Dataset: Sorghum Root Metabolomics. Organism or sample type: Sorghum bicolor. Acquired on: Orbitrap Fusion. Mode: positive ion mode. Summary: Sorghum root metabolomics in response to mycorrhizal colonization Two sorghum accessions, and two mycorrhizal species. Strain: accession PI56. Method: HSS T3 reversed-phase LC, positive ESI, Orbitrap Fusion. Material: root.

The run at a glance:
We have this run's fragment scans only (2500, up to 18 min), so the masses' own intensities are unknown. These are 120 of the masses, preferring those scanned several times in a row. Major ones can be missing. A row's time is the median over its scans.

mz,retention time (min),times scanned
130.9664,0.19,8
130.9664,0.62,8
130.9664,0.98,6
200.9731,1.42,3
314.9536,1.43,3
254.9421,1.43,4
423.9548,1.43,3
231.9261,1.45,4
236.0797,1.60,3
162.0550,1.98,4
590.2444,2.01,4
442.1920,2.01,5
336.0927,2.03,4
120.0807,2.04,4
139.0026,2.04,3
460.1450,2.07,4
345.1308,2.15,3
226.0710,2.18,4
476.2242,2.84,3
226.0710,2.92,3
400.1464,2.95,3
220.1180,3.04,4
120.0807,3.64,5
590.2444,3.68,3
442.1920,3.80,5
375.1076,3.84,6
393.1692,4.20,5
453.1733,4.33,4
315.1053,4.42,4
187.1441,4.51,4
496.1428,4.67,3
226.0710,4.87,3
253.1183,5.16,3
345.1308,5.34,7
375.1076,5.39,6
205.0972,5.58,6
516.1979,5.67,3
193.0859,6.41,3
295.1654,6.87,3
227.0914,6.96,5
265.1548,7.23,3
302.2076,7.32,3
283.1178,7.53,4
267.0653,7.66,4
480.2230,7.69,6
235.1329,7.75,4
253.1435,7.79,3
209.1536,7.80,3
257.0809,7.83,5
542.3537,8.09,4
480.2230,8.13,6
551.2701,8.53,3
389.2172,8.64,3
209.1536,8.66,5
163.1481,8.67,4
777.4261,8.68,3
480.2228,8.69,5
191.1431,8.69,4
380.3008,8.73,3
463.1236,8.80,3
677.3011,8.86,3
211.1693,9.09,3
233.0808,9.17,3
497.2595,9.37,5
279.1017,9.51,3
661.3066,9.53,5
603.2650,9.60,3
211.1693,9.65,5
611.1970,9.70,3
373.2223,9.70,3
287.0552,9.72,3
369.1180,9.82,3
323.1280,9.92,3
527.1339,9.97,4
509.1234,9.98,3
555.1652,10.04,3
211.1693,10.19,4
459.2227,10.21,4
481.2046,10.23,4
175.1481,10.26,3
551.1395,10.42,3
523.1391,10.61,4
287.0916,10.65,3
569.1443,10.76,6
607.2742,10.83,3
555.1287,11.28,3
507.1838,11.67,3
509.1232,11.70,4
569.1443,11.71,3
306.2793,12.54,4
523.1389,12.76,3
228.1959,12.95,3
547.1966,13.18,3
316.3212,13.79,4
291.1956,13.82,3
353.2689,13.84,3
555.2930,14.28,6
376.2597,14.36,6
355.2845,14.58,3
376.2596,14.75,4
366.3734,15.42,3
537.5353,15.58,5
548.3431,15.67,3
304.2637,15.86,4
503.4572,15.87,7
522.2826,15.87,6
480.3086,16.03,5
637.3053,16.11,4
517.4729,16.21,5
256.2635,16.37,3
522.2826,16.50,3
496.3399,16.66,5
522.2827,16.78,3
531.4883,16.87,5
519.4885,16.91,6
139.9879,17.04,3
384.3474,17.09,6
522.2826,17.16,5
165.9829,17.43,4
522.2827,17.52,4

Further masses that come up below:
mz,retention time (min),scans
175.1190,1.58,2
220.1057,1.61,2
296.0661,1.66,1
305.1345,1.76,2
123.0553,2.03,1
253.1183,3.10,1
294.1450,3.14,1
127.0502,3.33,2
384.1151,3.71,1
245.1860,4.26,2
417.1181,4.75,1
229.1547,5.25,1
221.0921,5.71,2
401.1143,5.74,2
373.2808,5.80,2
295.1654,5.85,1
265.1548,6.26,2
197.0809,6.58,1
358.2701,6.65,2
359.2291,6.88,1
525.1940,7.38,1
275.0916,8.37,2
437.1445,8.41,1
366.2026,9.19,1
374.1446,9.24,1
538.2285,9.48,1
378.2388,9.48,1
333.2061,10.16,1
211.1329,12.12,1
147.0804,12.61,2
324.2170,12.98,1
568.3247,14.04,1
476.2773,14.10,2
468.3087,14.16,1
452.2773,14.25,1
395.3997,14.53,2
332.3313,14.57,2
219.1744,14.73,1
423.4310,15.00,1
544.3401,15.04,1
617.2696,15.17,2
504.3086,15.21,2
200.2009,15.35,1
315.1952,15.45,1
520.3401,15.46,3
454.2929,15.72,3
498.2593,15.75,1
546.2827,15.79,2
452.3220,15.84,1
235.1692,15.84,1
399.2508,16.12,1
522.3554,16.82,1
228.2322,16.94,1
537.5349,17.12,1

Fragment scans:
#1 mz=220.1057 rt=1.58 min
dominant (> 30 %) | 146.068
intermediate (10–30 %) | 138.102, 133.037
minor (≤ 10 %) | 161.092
Tentatively Hercynine, C[N+](C)(C)C(Cc1cnc[nH]1)C(=O)[O-] (C9H15N3O2, [M+Na]+). (p = 0.57). Class: Carboxylic acids and derivatives.
Candidates for C9H15N3O2 [M+Na]+, with the chance of each: Hercynine, C[N+](C)(C)C(Cc1cnc[nH]1)C(=O)[O-] (0.57); not listed (0.43)
Peak assignments: 146.068 = C6H9N3Na+ (loss of C3H6O2); 138.102 = C7H12N3+ (loss of C2H3NaO2); 133.037 = C5H6N2NaO+ (loss of C4H9NO)

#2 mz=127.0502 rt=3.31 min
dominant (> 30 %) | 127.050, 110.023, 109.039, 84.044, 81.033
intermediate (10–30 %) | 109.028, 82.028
[M+H]+ of C5H6N2O2, probably Thymine, Cc1cnc(O)nc1O. (p = 0.88).
Candidates for C5H6N2O2 [M+H]+, with the chance of each: Thymine, Cc1cnc(O)nc1O (0.88); not listed (0.12)
Peak assignments: 127.050 = C5H7N2O2+ precursor; 110.023 = C5H4NO2+ (loss of NH3); 109.039 = C5H5N2O+ (loss of H2O); 84.044 = C4H6NO+ (loss of HNCO); 82.028 = C4H4NO+ (loss of CH3NO)

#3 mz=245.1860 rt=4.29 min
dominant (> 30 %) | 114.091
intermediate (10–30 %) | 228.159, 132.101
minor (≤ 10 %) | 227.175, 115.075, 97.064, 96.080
[M+H]+ of C12H24N2O3, probably N-(6-aminohexanoyl)-6-aminohexanoic acid, NCCCCCC(=O)NCCCCCC(=O)O. (p = 0.73). Class: Fatty Acyls.
Candidates for C12H24N2O3 [M+H]+, with the chance of each: N-(6-aminohexanoyl)-6-aminohexanoic acid, NCCCCCC(=O)NCCCCCC(=O)O (0.73); not listed (0.27)
Peak assignments: 228.159 = C12H22NO3+ (loss of NH3); 227.175 = C12H23N2O2+ (loss of H2O); 132.101 = C6H14NO2+ from *NCCCCCC(=O)O; 114.091 = C6H12NO+ from *C(=O)CCCCCN; 96.080 = C6H10N+ (loss of C6H15NO3)

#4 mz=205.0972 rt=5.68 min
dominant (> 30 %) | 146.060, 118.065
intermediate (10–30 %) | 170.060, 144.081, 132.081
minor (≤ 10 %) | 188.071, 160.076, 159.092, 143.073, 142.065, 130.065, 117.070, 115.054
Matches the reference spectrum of Tryptophan. Formula C11H12N2O2, ion [M+H]+, structure NC(Cc1c[nH]c2ccccc12)C(=O)O. Class: Organoheterocyclic compounds / Indoles and derivatives.
Peak assignments: 188.071 = C11H10NO2+ (loss of NH3); 170.060 = C11H8NO+ (loss of H2O + NH3); 160.076 = C10H10NO+ (loss of CH3NO); 159.092 = C10H11N2+ tryptophan immonium; 146.060 = C9H8NO+ (loss of C2H5NO); 144.081 = C10H10N+ (loss of CH3NO2); 142.065 = C10H8N+ (loss of CH5NO2); 132.081 = C9H10N+ from *Cc1c[nH]c2ccccc12; 130.065 = C9H8N+ indolylmethyl (quinolinium); 118.065 = C8H8N+ from *c1c[nH]c2ccccc12; 117.070 = C9H9+ (loss of C2H4N2O2); 115.054 = C9H7+ (loss of C2H6N2O2)

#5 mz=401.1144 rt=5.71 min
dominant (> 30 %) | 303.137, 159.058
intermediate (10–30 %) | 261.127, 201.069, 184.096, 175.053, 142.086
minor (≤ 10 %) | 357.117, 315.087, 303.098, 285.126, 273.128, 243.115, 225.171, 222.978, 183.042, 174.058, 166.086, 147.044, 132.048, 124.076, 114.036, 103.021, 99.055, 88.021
Tentatively S-acetylphosphopantotheine, CC(=O)SCCNC(=O)CCNC(=O)C(O)C(C)(C)COP(=O)(O)O (C13H25N2O8PS, [M+H]+). (p = 0.70). Class: Carboxylic acids and derivatives.
Candidates for C13H25N2O8PS [M+H]+, with the chance of each: S-acetylphosphopantotheine, CC(=O)SCCNC(=O)CCNC(=O)C(O)C(C)(C)COP(=O)(O)O (0.70); not listed (0.30)
Peak assignments: 303.137 = C13H23N2O4S+ (loss of H3PO4); 303.098 = C13H20O6P+; 243.115 = C11H19N2O2S+ (loss of C2H7O6P); 201.069 = C8H13N2O2S+; 184.096 = C9H14NO3+; 183.042 = C5H12O5P+; 175.053 = C6H11N2O2S+; 174.058 = C7H12NO2S+; 166.086 = C9H12NO2+; 159.058 = C6H11N2OS+; 147.044 = C9H7O2+; 142.086 = C7H12NO2+; 124.076 = C7H10NO+; 103.021 = C4H7OS+; 99.055 = C4H7N2O+; 88.021 = C3H6NS+

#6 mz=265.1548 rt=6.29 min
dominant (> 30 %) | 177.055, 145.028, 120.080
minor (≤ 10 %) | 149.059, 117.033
C14H20N2O3, seen as [M+H]+; assigned to Feruloylputrescine, COc1cc(C=CC(=O)NCCCCN)ccc1O. (p = 0.99). Class: Cinnamic acids and derivatives.
Candidates for C14H20N2O3 [M+H]+, with the chance of each: Feruloylputrescine, COc1cc(C=CC(=O)NCCCCN)ccc1O (0.99); not listed (0.01)
Peak assignments: 177.055 = C10H9O3+ feruloyl acylium; 149.059 = C9H9O2+ from *C=Cc1ccc(O)c(OC)c1; 145.028 = C9H5O2+; 120.080 = C8H10N+ (loss of C6H11NO3); 117.033 = C8H5O+ (loss of C6H16N2O2)

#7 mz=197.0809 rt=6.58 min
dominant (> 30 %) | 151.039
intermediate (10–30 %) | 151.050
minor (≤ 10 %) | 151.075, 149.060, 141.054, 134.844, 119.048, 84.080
Tentatively beta-Hydroxypropiovanillone, COc1cc(C(=O)CCO)ccc1O (C10H12O4, [M+H]+). (p = 0.56).
Candidates for C10H12O4 [M+H]+, with the chance of each: beta-Hydroxypropiovanillone, COc1cc(C(=O)CCO)ccc1O (0.56); Ethyl vanillate, CCOC(=O)c1ccc(O)c(OC)c1 (0.04); not listed (0.40)
Peak assignments: 151.039 = C8H7O3+ (loss of C2H6O); 141.054 = C7H9O3+ (loss of C3H4O)

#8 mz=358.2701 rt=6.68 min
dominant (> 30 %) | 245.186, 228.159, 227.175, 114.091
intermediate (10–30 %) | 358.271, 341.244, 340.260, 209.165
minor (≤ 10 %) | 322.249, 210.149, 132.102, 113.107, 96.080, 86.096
[M+H]+ of C18H35N3O4, probably 6-[6-(6-aminohexanoylamino)hexanoylamino]hexanoic acid, NCCCCCC(=O)NCCCCCC(=O)NCCCCCC(=O)O. (p = 0.71).
Candidates for C18H35N3O4 [M+H]+, with the chance of each: 6-[6-(6-aminohexanoylamino)hexanoylamino]hexanoic acid, NCCCCCC(=O)NCCCCCC(=O)NCCCCCC(=O)O (0.71); not listed (0.29)
Peak assignments: 358.271 = C18H36N3O4+ precursor; 245.186 = C12H25N2O3+ from *NCCCCCC(=O)NCCCCCC(=O)O; 228.159 = C12H22NO3+ from *CCCCCC(=O)NCCCCCC(=O)O; 227.175 = C12H23N2O2+ from *C(=O)CCCCCNC(=O)CCCCCN; 209.165 = C12H21N2O+ (loss of C6H15NO3); 132.102 = C6H14NO2+ from *NCCCCCC(=O)O; 114.091 = C6H12NO+ from *C(=O)CCCCCN; 96.080 = C6H10N+

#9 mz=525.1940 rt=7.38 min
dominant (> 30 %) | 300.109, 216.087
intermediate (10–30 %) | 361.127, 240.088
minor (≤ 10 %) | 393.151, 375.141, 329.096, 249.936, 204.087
Tentatively COC(=O)NC(C(=O)OC)C(O)Cc1c(C)nc2n(C)c3c(ncn3C3OC(CO)C(O)C3O)c(=O)n12 (C21H28N6O10, [M+H]+). (p = 0.56).
Candidates for C21H28N6O10 [M+H]+, with the chance of each: COC(=O)NC(C(=O)OC)C(O)Cc1c(C)nc2n(C)c3c(ncn3C3OC(CO)C(O)C3O)c(=O)n12 (0.56); not listed (0.44)
Peak assignments: 393.151 = C16H21N6O6+ (loss of C5H8O4); 329.096 = C13H17N2O8+ (loss of C8H12N4O2); 300.109 = C14H14N5O3+; 240.088 = C12H10N5O+; 216.087 = C10H10N5O+; 204.087 = C9H10N5O+

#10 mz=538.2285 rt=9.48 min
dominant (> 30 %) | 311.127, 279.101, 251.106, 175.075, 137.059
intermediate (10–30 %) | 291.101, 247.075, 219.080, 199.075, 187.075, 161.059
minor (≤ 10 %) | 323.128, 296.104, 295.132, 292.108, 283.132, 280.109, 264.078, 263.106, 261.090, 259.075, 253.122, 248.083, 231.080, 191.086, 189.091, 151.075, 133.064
[M+NH4]+ of C26H32O11. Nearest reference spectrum Dehydrodiconiferyl alcohol 4-O-beta-D-glucopyranoside, COc1cc(C2Oc3c(OC)cc(C=CCO)cc3C2CO)ccc1OC1OC(CO)C(O)C(O)C1O; the fit is partial, so an isomer is as likely. Belongs to 2-arylbenzofuran flavonoids.
Peak assignments: 311.127 = C19H19O4+; 291.101 = C19H15O3+; 279.101 = C18H15O3+; 261.090 = C18H13O2+; 259.075 = C18H11O2+; 251.106 = C17H15O2+; 247.075 = C17H11O2+; 231.080 = C17H11O+; 219.080 = C16H11O+; 199.075 = C13H11O2+; 191.086 = C15H11+; 187.075 = C12H11O2+; 175.075 = C11H11O2+; 161.059 = C10H9O2+; 137.059 = C8H9O2+; 133.064 = C9H9O+

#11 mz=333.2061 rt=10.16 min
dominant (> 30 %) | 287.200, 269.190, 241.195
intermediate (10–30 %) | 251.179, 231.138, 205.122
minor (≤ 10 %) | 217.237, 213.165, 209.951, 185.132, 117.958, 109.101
Tentatively Gibberellin A12, C=C1CC23CC1CCC2C1(C)CCCC(C)(C(=O)O)C1C3C(=O)O or a related isomer (C20H28O4, [M+H]+). (p = 0.58).
Candidates for C20H28O4 [M+H]+, with the chance of each: Gibberellin A12, C=C1CC23CC1CCC2C1(C)CCCC(C)(C(=O)O)C1C3C(=O)O (0.42); C=C1C(=O)OC23CCC4C(C)(C(=O)O)CCCC4(C)C2CCC1C3 (0.04); not listed (0.54)
Peak assignments: 287.200 = C19H27O2+ (loss of CH2O2); 269.190 = C19H25O+ (loss of CH2O2 + H2O); 251.179 = C19H23+; 241.195 = C18H25+ (loss of C2H4O4); 231.138 = C15H19O2+ (loss of C5H10O2); 205.122 = C13H17O2+ (loss of C7H12O2); 185.132 = C14H17+ (loss of C6H12O4); 109.101 = C8H13+

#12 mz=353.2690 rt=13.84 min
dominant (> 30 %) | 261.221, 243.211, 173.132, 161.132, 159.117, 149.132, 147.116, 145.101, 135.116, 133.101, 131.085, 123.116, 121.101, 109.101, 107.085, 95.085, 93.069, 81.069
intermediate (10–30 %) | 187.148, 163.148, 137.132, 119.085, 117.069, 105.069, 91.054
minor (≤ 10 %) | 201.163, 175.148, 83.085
Lipid MG 18:3 (C21H36O4, [M+H]+); chains and positions are not fixed. (p = 0.92).
Peak assignments: 261.221 = C18H29O+ (loss of C3H8O3); 243.211 = C18H27+; 187.148 = C14H19+; 175.148 = C13H19+ (loss of C8H18O4); 173.132 = C13H17+; 163.148 = C12H19+ (loss of C9H18O4); 161.132 = C12H17+ (loss of C9H20O4); 159.117 = C12H15+; 149.132 = C11H17+; 147.116 = C11H15+; 145.101 = C11H13+; 137.132 = C10H17+; 135.116 = C10H15+; 133.101 = C10H13+; 131.085 = C10H11+; 123.116 = C9H15+; 121.101 = C9H13+; 119.085 = C9H11+; 117.069 = C9H9+; 109.101 = C8H13+; 107.085 = C8H11+; 105.069 = C8H9+; 95.085 = C7H11+; 93.069 = C7H9+; 91.054 = C7H7+; 83.085 = C6H11+; 81.069 = C6H9+

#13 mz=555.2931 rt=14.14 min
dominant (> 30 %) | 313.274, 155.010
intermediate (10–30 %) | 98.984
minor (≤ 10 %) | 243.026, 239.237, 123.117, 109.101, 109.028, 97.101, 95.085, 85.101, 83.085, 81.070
Probably LPI 16:0, C25H49O12P, as [M+H-H2O]+. (p = 0.83).
Peak assignments: 313.274 = C19H37O3+; 239.237 = C16H31O+; 155.010 = C3H8O5P+; 109.101 = C8H13+; 98.984 = H4O4P+; 95.085 = C7H11+; 85.101 = C6H13+

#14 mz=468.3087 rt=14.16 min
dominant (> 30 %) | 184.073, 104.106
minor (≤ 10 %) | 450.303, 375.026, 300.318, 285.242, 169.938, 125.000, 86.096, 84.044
Fragments are those of a lysophosphatidylcholine. Mass fits LPC 14:0, C22H46NO7P, as [M+H]+.
Peak assignments: 285.242 = C17H33O3+ (loss of C5H14NO4P); 184.073 = C5H15NO4P+; 125.000 = C2H6O4P+; 104.106 = C5H14NO+; 86.096 = C5H12N+

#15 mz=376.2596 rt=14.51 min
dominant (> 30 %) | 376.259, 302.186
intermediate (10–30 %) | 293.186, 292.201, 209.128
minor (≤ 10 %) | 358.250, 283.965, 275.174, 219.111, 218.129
[M+H]+ of C21H33N3O3, probably CC(C)(C)C(=O)Nc1cc(NC(=O)C(C)(C)C)cc(NC(=O)C(C)(C)C)c1. (p = 0.75).
Candidates for C21H33N3O3 [M+H]+, with the chance of each: CC(C)(C)C(=O)Nc1cc(NC(=O)C(C)(C)C)cc(NC(=O)C(C)(C)C)c1 (0.75); not listed (0.25)
Peak assignments: 376.259 = C21H34N3O3+ precursor; 302.186 = C17H24N3O2+ (loss of C4H10O); 293.186 = C16H25N2O3+ (loss of C5H9N); 292.201 = C16H26N3O2+ from *Nc1cc(NC(=O)C(C)(C)C)cc(NC(=O)C(C)(C)C)c1; 275.174 = C16H23N2O2+ from *c1cc(NC(=O)C(C)(C)C)cc(NC(=O)C(C)(C)C)c1; 209.128 = C11H17N2O2+ (loss of C10H17NO)

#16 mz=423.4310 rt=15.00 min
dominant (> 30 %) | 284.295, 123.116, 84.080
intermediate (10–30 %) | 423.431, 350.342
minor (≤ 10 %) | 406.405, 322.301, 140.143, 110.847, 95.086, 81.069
[M+H]+ of C27H54N2O; probably N-(2,2,6,6-tetramethylpiperidin-4-yl)octadecanamide, CCCCCCCCCCCCCCCCCC(=O)NC1CC(C)(C)NC(C)(C)C1 or a near isomer. (p = 0.72). Class: Fatty Acyls.
Peak assignments: 423.431 = C27H55N2O+ precursor; 140.143 = C9H18N+; 123.116 = C9H15+; 84.080 = C5H10N+

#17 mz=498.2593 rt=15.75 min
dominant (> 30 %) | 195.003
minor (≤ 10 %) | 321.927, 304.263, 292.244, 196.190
Tentatively GP-NAE 18:3, CCCCCC=CCC=CCC=CCCCCC(=O)NCCOP(=O)(O)OCC(O)CO or a related isomer (C23H42NO7P, [M+Na]+). (p = 0.51). Class: Glycerophospholipids.
Candidates for C23H42NO7P [M+Na]+, with the chance of each: GP-NAE 18:3, CCCCCC=CCC=CCC=CCCCCC(=O)NCCOP(=O)(O)OCC(O)CO (0.50); not listed (0.50)
Peak assignments: 304.263 = C20H34NO+ (loss of C3H8NaO6P); 195.003 = C3H9NaO6P+

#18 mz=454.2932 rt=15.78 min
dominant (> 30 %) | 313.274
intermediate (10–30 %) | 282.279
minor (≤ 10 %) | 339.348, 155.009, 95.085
lysophosphatidylethanolamine; LPE 16:0; C21H44NO7P; [M+H]+.
Peak assignments: 313.274 = C19H37O3+ (loss of C2H8NO4P); 155.009 = C3H8O5P+; 95.085 = C7H11+

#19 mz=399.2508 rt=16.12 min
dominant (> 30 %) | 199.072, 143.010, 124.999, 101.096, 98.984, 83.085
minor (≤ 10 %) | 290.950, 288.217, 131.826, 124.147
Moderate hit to Tri(butoxyethyl)phosphate, CCCCOCCOP(=O)(OCCOCCCC)OCCOCCCC; C18H39O7P as [M+H]+. The formula is firmer than the structure. Compound class: Organic acids and derivatives > Organic phosphoric acids and derivatives.
Peak assignments: 199.072 = C6H16O5P+; 143.010 = C2H8O5P+; 124.999 = C2H6O4P+; 101.096 = C6H13O+; 98.984 = H4O4P+; 83.085 = C6H11+

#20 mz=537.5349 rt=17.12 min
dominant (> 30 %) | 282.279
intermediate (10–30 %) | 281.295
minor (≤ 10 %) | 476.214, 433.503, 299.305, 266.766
[M+H]+ of C34H68N2O2; probably N-[2-(hexadecanoylamino)ethyl]hexadecanamide, CCCCCCCCCCCCCCCC(=O)NCCNC(=O)CCCCCCCCCCCCCCC or a near isomer. (p = 0.72).
Peak assignments: 299.305 = C18H39N2O+; 282.279 = C18H36NO+; 281.295 = C18H37N2+

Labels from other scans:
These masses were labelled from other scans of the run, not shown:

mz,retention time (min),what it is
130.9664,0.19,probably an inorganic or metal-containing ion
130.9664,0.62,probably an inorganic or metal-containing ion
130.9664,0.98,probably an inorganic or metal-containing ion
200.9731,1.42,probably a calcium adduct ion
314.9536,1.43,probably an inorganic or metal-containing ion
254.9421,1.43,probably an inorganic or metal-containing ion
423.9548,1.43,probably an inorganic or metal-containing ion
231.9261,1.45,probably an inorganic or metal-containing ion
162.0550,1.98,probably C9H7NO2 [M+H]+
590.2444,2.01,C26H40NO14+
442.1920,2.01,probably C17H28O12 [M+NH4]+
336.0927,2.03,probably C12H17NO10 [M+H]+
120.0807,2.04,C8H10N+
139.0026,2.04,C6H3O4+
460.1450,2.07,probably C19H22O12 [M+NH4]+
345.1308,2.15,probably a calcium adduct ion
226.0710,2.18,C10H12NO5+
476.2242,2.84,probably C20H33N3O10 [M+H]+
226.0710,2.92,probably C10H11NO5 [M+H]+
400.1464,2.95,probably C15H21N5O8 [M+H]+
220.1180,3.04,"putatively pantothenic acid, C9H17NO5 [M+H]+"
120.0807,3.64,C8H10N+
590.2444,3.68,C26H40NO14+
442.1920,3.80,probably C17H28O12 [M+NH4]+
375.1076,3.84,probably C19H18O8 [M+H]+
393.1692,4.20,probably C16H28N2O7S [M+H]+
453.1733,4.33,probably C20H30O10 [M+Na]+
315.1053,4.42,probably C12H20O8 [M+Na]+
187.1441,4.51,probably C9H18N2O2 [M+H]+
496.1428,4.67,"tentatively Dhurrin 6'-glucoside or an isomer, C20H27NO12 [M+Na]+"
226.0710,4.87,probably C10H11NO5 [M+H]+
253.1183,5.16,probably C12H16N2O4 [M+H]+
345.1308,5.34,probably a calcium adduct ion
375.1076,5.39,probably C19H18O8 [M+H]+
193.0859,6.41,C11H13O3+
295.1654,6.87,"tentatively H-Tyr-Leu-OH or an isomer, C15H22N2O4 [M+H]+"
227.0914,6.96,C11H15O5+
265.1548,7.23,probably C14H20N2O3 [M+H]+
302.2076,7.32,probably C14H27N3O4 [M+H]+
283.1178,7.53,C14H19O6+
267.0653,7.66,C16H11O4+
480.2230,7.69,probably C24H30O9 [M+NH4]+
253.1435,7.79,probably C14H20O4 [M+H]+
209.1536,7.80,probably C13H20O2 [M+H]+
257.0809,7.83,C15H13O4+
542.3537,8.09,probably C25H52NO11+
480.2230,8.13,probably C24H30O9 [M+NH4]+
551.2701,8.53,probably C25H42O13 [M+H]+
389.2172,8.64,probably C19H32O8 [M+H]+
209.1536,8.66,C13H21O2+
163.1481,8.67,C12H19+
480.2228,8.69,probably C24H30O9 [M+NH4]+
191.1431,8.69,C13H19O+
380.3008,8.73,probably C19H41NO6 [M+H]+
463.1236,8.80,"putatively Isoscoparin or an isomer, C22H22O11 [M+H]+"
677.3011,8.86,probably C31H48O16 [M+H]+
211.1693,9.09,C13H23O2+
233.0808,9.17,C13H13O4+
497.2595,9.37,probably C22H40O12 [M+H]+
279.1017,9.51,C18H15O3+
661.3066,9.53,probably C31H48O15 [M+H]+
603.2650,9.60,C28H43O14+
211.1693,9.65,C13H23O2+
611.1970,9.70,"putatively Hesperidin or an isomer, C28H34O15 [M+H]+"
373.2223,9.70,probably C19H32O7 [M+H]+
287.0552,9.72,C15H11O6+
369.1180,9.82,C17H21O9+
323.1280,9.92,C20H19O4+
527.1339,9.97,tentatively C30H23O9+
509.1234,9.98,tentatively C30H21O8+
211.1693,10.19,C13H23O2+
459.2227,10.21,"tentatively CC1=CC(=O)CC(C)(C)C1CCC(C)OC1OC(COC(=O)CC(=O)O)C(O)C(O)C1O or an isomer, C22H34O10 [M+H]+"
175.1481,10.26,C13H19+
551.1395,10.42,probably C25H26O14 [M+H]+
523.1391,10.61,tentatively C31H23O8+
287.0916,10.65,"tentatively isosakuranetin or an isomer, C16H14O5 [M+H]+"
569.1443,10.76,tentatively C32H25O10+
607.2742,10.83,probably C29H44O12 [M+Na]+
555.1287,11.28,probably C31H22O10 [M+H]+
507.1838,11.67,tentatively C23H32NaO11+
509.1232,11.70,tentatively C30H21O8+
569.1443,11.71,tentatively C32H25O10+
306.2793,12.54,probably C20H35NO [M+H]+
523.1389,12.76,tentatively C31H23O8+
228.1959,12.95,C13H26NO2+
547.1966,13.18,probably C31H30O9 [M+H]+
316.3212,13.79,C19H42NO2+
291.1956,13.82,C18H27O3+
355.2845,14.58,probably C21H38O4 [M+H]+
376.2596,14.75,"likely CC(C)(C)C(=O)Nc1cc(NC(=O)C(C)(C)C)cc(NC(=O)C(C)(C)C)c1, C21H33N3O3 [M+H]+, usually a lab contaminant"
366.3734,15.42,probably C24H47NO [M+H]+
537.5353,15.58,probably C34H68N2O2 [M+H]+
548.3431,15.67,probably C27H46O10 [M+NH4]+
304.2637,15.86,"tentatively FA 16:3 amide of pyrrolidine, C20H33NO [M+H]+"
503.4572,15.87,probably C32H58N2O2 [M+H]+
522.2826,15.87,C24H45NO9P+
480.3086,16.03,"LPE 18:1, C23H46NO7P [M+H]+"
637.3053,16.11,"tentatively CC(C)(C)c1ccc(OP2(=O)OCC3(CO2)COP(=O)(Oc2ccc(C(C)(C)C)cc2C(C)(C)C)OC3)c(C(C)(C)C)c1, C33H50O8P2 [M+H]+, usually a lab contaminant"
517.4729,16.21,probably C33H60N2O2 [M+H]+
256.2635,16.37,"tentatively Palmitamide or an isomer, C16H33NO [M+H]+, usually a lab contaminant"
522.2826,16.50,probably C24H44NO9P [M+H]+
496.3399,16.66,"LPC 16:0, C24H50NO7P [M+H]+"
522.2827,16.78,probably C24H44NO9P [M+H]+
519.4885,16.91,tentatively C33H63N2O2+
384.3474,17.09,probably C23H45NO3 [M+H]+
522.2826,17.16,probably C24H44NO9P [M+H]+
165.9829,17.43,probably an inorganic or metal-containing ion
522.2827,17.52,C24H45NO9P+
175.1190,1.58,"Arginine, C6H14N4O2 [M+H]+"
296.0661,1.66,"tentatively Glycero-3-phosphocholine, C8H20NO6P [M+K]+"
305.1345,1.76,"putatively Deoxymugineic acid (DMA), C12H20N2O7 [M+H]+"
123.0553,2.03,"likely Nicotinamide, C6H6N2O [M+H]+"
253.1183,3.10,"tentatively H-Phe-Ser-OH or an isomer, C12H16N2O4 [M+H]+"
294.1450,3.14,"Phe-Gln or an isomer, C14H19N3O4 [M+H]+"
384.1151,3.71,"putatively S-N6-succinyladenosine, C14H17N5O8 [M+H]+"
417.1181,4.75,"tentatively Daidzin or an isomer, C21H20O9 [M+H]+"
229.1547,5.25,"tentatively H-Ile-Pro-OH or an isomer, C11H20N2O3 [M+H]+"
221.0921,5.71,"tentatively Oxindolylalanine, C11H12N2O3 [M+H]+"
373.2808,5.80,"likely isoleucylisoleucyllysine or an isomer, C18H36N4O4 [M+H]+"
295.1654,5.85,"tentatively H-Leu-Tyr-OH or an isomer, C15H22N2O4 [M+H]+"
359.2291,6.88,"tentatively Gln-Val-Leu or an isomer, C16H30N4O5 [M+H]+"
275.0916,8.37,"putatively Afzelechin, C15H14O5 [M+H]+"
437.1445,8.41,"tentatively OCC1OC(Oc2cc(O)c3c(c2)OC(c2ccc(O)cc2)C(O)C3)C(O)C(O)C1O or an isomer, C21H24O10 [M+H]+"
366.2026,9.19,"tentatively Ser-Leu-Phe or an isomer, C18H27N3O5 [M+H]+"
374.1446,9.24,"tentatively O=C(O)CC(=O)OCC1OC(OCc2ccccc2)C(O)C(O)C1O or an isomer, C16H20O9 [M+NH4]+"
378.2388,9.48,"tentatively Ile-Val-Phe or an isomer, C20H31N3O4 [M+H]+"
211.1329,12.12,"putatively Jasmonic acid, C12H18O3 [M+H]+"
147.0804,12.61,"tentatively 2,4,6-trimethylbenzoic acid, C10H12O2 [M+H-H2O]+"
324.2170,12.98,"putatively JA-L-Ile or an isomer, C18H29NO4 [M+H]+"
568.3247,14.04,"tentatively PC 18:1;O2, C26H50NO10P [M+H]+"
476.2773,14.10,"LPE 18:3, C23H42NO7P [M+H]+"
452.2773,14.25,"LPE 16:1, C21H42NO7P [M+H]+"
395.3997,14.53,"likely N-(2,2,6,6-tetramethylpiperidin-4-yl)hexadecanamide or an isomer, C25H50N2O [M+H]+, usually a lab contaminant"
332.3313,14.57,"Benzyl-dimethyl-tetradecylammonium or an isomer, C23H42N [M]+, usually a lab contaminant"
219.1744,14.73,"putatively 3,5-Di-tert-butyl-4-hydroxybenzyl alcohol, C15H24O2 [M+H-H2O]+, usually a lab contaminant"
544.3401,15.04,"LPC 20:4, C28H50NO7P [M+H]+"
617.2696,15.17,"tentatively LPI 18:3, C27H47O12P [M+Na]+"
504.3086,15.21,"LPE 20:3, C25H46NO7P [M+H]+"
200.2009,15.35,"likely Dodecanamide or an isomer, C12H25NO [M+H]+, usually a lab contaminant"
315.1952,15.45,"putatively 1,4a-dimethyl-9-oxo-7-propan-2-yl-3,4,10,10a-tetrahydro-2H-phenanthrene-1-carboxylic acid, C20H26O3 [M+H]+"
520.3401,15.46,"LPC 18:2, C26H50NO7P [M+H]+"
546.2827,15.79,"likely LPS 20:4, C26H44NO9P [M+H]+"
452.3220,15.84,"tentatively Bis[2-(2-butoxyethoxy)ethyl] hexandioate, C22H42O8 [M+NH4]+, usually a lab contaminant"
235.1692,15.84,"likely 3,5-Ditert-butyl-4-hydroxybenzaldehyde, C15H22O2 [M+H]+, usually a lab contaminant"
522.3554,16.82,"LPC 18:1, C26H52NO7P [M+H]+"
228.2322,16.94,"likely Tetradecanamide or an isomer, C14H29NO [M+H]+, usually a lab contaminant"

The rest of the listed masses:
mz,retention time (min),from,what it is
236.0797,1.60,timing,probably [M+K]+ of the molecule that gives 220.1057 (tentatively Hercynine)
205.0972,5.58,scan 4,"putatively Tryptophan, C11H12N2O2 [M+H]+"
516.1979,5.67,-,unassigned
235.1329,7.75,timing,probably [M+H-H2O]+ of the molecule that gives 253.1435 (C14H20O4)
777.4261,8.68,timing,probably [2M+H]+ of the molecule that gives 389.2172 (C19H32O8)
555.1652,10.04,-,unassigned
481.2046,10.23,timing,probably [M+Na]+ of the molecule that gives 459.2227 (C22H34O10)
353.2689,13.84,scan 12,"MG 18:3, C21H36O4 [M+H]+"
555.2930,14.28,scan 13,"likely LPI 16:0, C25H49O12P [M+H-H2O]+"
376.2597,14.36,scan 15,"likely CC(C)(C)C(=O)Nc1cc(NC(=O)C(C)(C)C)cc(NC(=O)C(C)(C)C)c1, C21H33N3O3 [M+H]+, usually a lab contaminant"
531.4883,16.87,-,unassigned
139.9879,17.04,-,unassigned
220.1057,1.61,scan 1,"tentatively Hercynine, C9H15N3O2 [M+Na]+"
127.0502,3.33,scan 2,"likely Thymine, C5H6N2O2 [M+H]+"
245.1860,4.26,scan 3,"likely N-(6-aminohexanoyl)-6-aminohexanoic acid, C12H24N2O3 [M+H]+, usually a lab contaminant"
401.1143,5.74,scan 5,"tentatively S-acetylphosphopantotheine, C13H25N2O8PS [M+H]+"
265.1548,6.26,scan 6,"Feruloylputrescine, C14H20N2O3 [M+H]+"
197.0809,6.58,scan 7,"tentatively beta-Hydroxypropiovanillone, C10H12O4 [M+H]+"
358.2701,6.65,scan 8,"likely 6-[6-(6-aminohexanoylamino)hexanoylamino]hexanoic acid, C18H35N3O4 [M+H]+, usually a lab contaminant"
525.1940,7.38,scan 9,"tentatively COC(=O)NC(C(=O)OC)C(O)Cc1c(C)nc2n(C)c3c(ncn3C3OC(CO)C(O)C3O)c(=O)n12, C21H28N6O10 [M+H]+"
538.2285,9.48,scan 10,"tentatively Dehydrodiconiferyl alcohol 4-O-beta-D-glucopyranoside or an isomer, C26H32O11 [M+NH4]+"
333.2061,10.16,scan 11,"tentatively Gibberellin A12 or an isomer, C20H28O4 [M+H]+"
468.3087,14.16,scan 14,"LPC 14:0, C22H46NO7P [M+H]+"
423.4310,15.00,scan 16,"likely N-(2,2,6,6-tetramethylpiperidin-4-yl)octadecanamide or an isomer, C27H54N2O [M+H]+, usually a lab contaminant"
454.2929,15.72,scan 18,"LPE 16:0, C21H44NO7P [M+H]+"
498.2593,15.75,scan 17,"tentatively GP-NAE 18:3 or an isomer, C23H42NO7P [M+Na]+"
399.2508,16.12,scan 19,"tentatively Tri(butoxyethyl)phosphate or an isomer, C18H39O7P [M+H]+, usually a lab contaminant"
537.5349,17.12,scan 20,"likely N-[2-(hexadecanoylamino)ethyl]hexadecanamide or an isomer, C34H68N2O2 [M+H]+, usually a lab contaminant"

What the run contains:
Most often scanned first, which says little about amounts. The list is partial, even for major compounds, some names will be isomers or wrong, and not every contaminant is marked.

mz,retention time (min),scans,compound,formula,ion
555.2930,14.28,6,likely LPI 16:0,C25H49O12P,[M+H-H2O]+
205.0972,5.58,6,putatively Tryptophan,C11H12N2O2,[M+H]+
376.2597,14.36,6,"likely CC(C)(C)C(=O)Nc1cc(NC(=O)C(C)(C)C)cc(NC(=O)C(C)(C)C)c1, usually a lab contaminant",C21H33N3O3,[M+H]+
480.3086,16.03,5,LPE 18:1,C23H46NO7P,[M+H]+
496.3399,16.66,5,LPC 16:0,C24H50NO7P,[M+H]+
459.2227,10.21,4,tentatively CC1=CC(=O)CC(C)(C)C1CCC(C)OC1OC(COC(=O)CC(=O)O)C(O)C(O)C1O or an isomer,C22H34O10,[M+H]+
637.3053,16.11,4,"tentatively CC(C)(C)c1ccc(OP2(=O)OCC3(CO2)COP(=O)(Oc2ccc(C(C)(C)C)cc2C(C)(C)C)OC3)c(C(C)(C)C)c1, usually a lab contaminant",C33H50O8P2,[M+H]+
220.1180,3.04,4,putatively pantothenic acid,C9H17NO5,[M+H]+
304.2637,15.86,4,tentatively FA 16:3 amide of pyrrolidine,C20H33NO,[M+H]+
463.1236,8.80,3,putatively Isoscoparin or an isomer,C22H22O11,[M+H]+
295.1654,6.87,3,tentatively H-Tyr-Leu-OH or an isomer,C15H22N2O4,[M+H]+
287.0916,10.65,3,tentatively isosakuranetin or an isomer,C16H14O5,[M+H]+
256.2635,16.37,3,"tentatively Palmitamide or an isomer, usually a lab contaminant",C16H33NO,[M+H]+
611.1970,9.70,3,putatively Hesperidin or an isomer,C28H34O15,[M+H]+
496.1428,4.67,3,tentatively Dhurrin 6'-glucoside or an isomer,C20H27NO12,[M+Na]+
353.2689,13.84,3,MG 18:3,C21H36O4,[M+H]+
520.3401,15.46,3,LPC 18:2,C26H50NO7P,[M+H]+
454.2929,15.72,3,LPE 16:0,C21H44NO7P,[M+H]+
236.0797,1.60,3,tentatively Hercynine,C9H15N3O2,probably [M+K]+
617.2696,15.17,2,tentatively LPI 18:3,C27H47O12P,[M+Na]+
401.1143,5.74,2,tentatively S-acetylphosphopantotheine,C13H25N2O8PS,[M+H]+
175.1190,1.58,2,Arginine,C6H14N4O2,[M+H]+
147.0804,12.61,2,"tentatively 2,4,6-trimethylbenzoic acid",C10H12O2,[M+H-H2O]+
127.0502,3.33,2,likely Thymine,C5H6N2O2,[M+H]+
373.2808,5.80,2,likely isoleucylisoleucyllysine or an isomer,C18H36N4O4,[M+H]+
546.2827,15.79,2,likely LPS 20:4,C26H44NO9P,[M+H]+
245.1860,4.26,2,"likely N-(6-aminohexanoyl)-6-aminohexanoic acid, usually a lab contaminant",C12H24N2O3,[M+H]+
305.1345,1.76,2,putatively Deoxymugineic acid (DMA),C12H20N2O7,[M+H]+
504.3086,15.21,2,LPE 20:3,C25H46NO7P,[M+H]+
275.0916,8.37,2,putatively Afzelechin,C15H14O5,[M+H]+
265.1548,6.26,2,Feruloylputrescine,C14H20N2O3,[M+H]+
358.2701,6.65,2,"likely 6-[6-(6-aminohexanoylamino)hexanoylamino]hexanoic acid, usually a lab contaminant",C18H35N3O4,[M+H]+
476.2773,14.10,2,LPE 18:3,C23H42NO7P,[M+H]+
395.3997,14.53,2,"likely N-(2,2,6,6-tetramethylpiperidin-4-yl)hexadecanamide or an isomer, usually a lab contaminant",C25H50N2O,[M+H]+
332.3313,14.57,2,"Benzyl-dimethyl-tetradecylammonium or an isomer, usually a lab contaminant",C23H42N,[M]+
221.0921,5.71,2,tentatively Oxindolylalanine,C11H12N2O3,[M+H]+
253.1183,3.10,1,tentatively H-Phe-Ser-OH or an isomer,C12H16N2O4,[M+H]+
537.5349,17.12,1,"likely N-[2-(hexadecanoylamino)ethyl]hexadecanamide or an isomer, usually a lab contaminant",C34H68N2O2,[M+H]+
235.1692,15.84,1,"likely 3,5-Ditert-butyl-4-hydroxybenzaldehyde, usually a lab contaminant",C15H22O2,[M+H]+
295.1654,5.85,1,tentatively H-Leu-Tyr-OH or an isomer,C15H22N2O4,[M+H]+
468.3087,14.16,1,LPC 14:0,C22H46NO7P,[M+H]+
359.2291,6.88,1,tentatively Gln-Val-Leu or an isomer,C16H30N4O5,[M+H]+
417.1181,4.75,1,tentatively Daidzin or an isomer,C21H20O9,[M+H]+
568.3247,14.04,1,tentatively PC 18:1;O2,C26H50NO10P,[M+H]+
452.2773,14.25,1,LPE 16:1,C21H42NO7P,[M+H]+
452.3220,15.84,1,"tentatively Bis[2-(2-butoxyethoxy)ethyl] hexandioate, usually a lab contaminant",C22H42O8,[M+NH4]+
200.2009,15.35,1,"likely Dodecanamide or an isomer, usually a lab contaminant",C12H25NO,[M+H]+
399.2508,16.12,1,"tentatively Tri(butoxyethyl)phosphate or an isomer, usually a lab contaminant",C18H39O7P,[M+H]+
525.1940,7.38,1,tentatively COC(=O)NC(C(=O)OC)C(O)Cc1c(C)nc2n(C)c3c(ncn3C3OC(CO)C(O)C3O)c(=O)n12,C21H28N6O10,[M+H]+
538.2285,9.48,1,tentatively Dehydrodiconiferyl alcohol 4-O-beta-D-glucopyranoside or an isomer,C26H32O11,[M+NH4]+
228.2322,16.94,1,"likely Tetradecanamide or an isomer, usually a lab contaminant",C14H29NO,[M+H]+
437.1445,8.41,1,tentatively OCC1OC(Oc2cc(O)c3c(c2)OC(c2ccc(O)cc2)C(O)C3)C(O)C(O)C1O or an isomer,C21H24O10,[M+H]+
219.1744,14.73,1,"putatively 3,5-Di-tert-butyl-4-hydroxybenzyl alcohol, usually a lab contaminant",C15H24O2,[M+H-H2O]+
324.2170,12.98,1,putatively JA-L-Ile or an isomer,C18H29NO4,[M+H]+
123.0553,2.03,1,likely Nicotinamide,C6H6N2O,[M+H]+
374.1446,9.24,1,tentatively O=C(O)CC(=O)OCC1OC(OCc2ccccc2)C(O)C(O)C1O or an isomer,C16H20O9,[M+NH4]+
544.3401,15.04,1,LPC 20:4,C28H50NO7P,[M+H]+
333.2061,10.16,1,tentatively Gibberellin A12 or an isomer,C20H28O4,[M+H]+
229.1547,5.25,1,tentatively H-Ile-Pro-OH or an isomer,C11H20N2O3,[M+H]+
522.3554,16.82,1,LPC 18:1,C26H52NO7P,[M+H]+
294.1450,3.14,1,Phe-Gln or an isomer,C14H19N3O4,[M+H]+
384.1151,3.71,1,putatively S-N6-succinyladenosine,C14H17N5O8,[M+H]+
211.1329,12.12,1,putatively Jasmonic acid,C12H18O3,[M+H]+
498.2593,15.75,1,tentatively GP-NAE 18:3 or an isomer,C23H42NO7P,[M+Na]+
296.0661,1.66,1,tentatively Glycero-3-phosphocholine,C8H20NO6P,[M+K]+
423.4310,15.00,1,"likely N-(2,2,6,6-tetramethylpiperidin-4-yl)octadecanamide or an isomer, usually a lab contaminant",C27H54N2O,[M+H]+
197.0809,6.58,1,tentatively beta-Hydroxypropiovanillone,C10H12O4,[M+H]+
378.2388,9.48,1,tentatively Ile-Val-Phe or an isomer,C20H31N3O4,[M+H]+
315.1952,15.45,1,"putatively 1,4a-dimethyl-9-oxo-7-propan-2-yl-3,4,10,10a-tetrahydro-2H-phenanthrene-1-carboxylic acid",C20H26O3,[M+H]+
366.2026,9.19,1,tentatively Ser-Leu-Phe or an isomer,C18H27N3O5,[M+H]+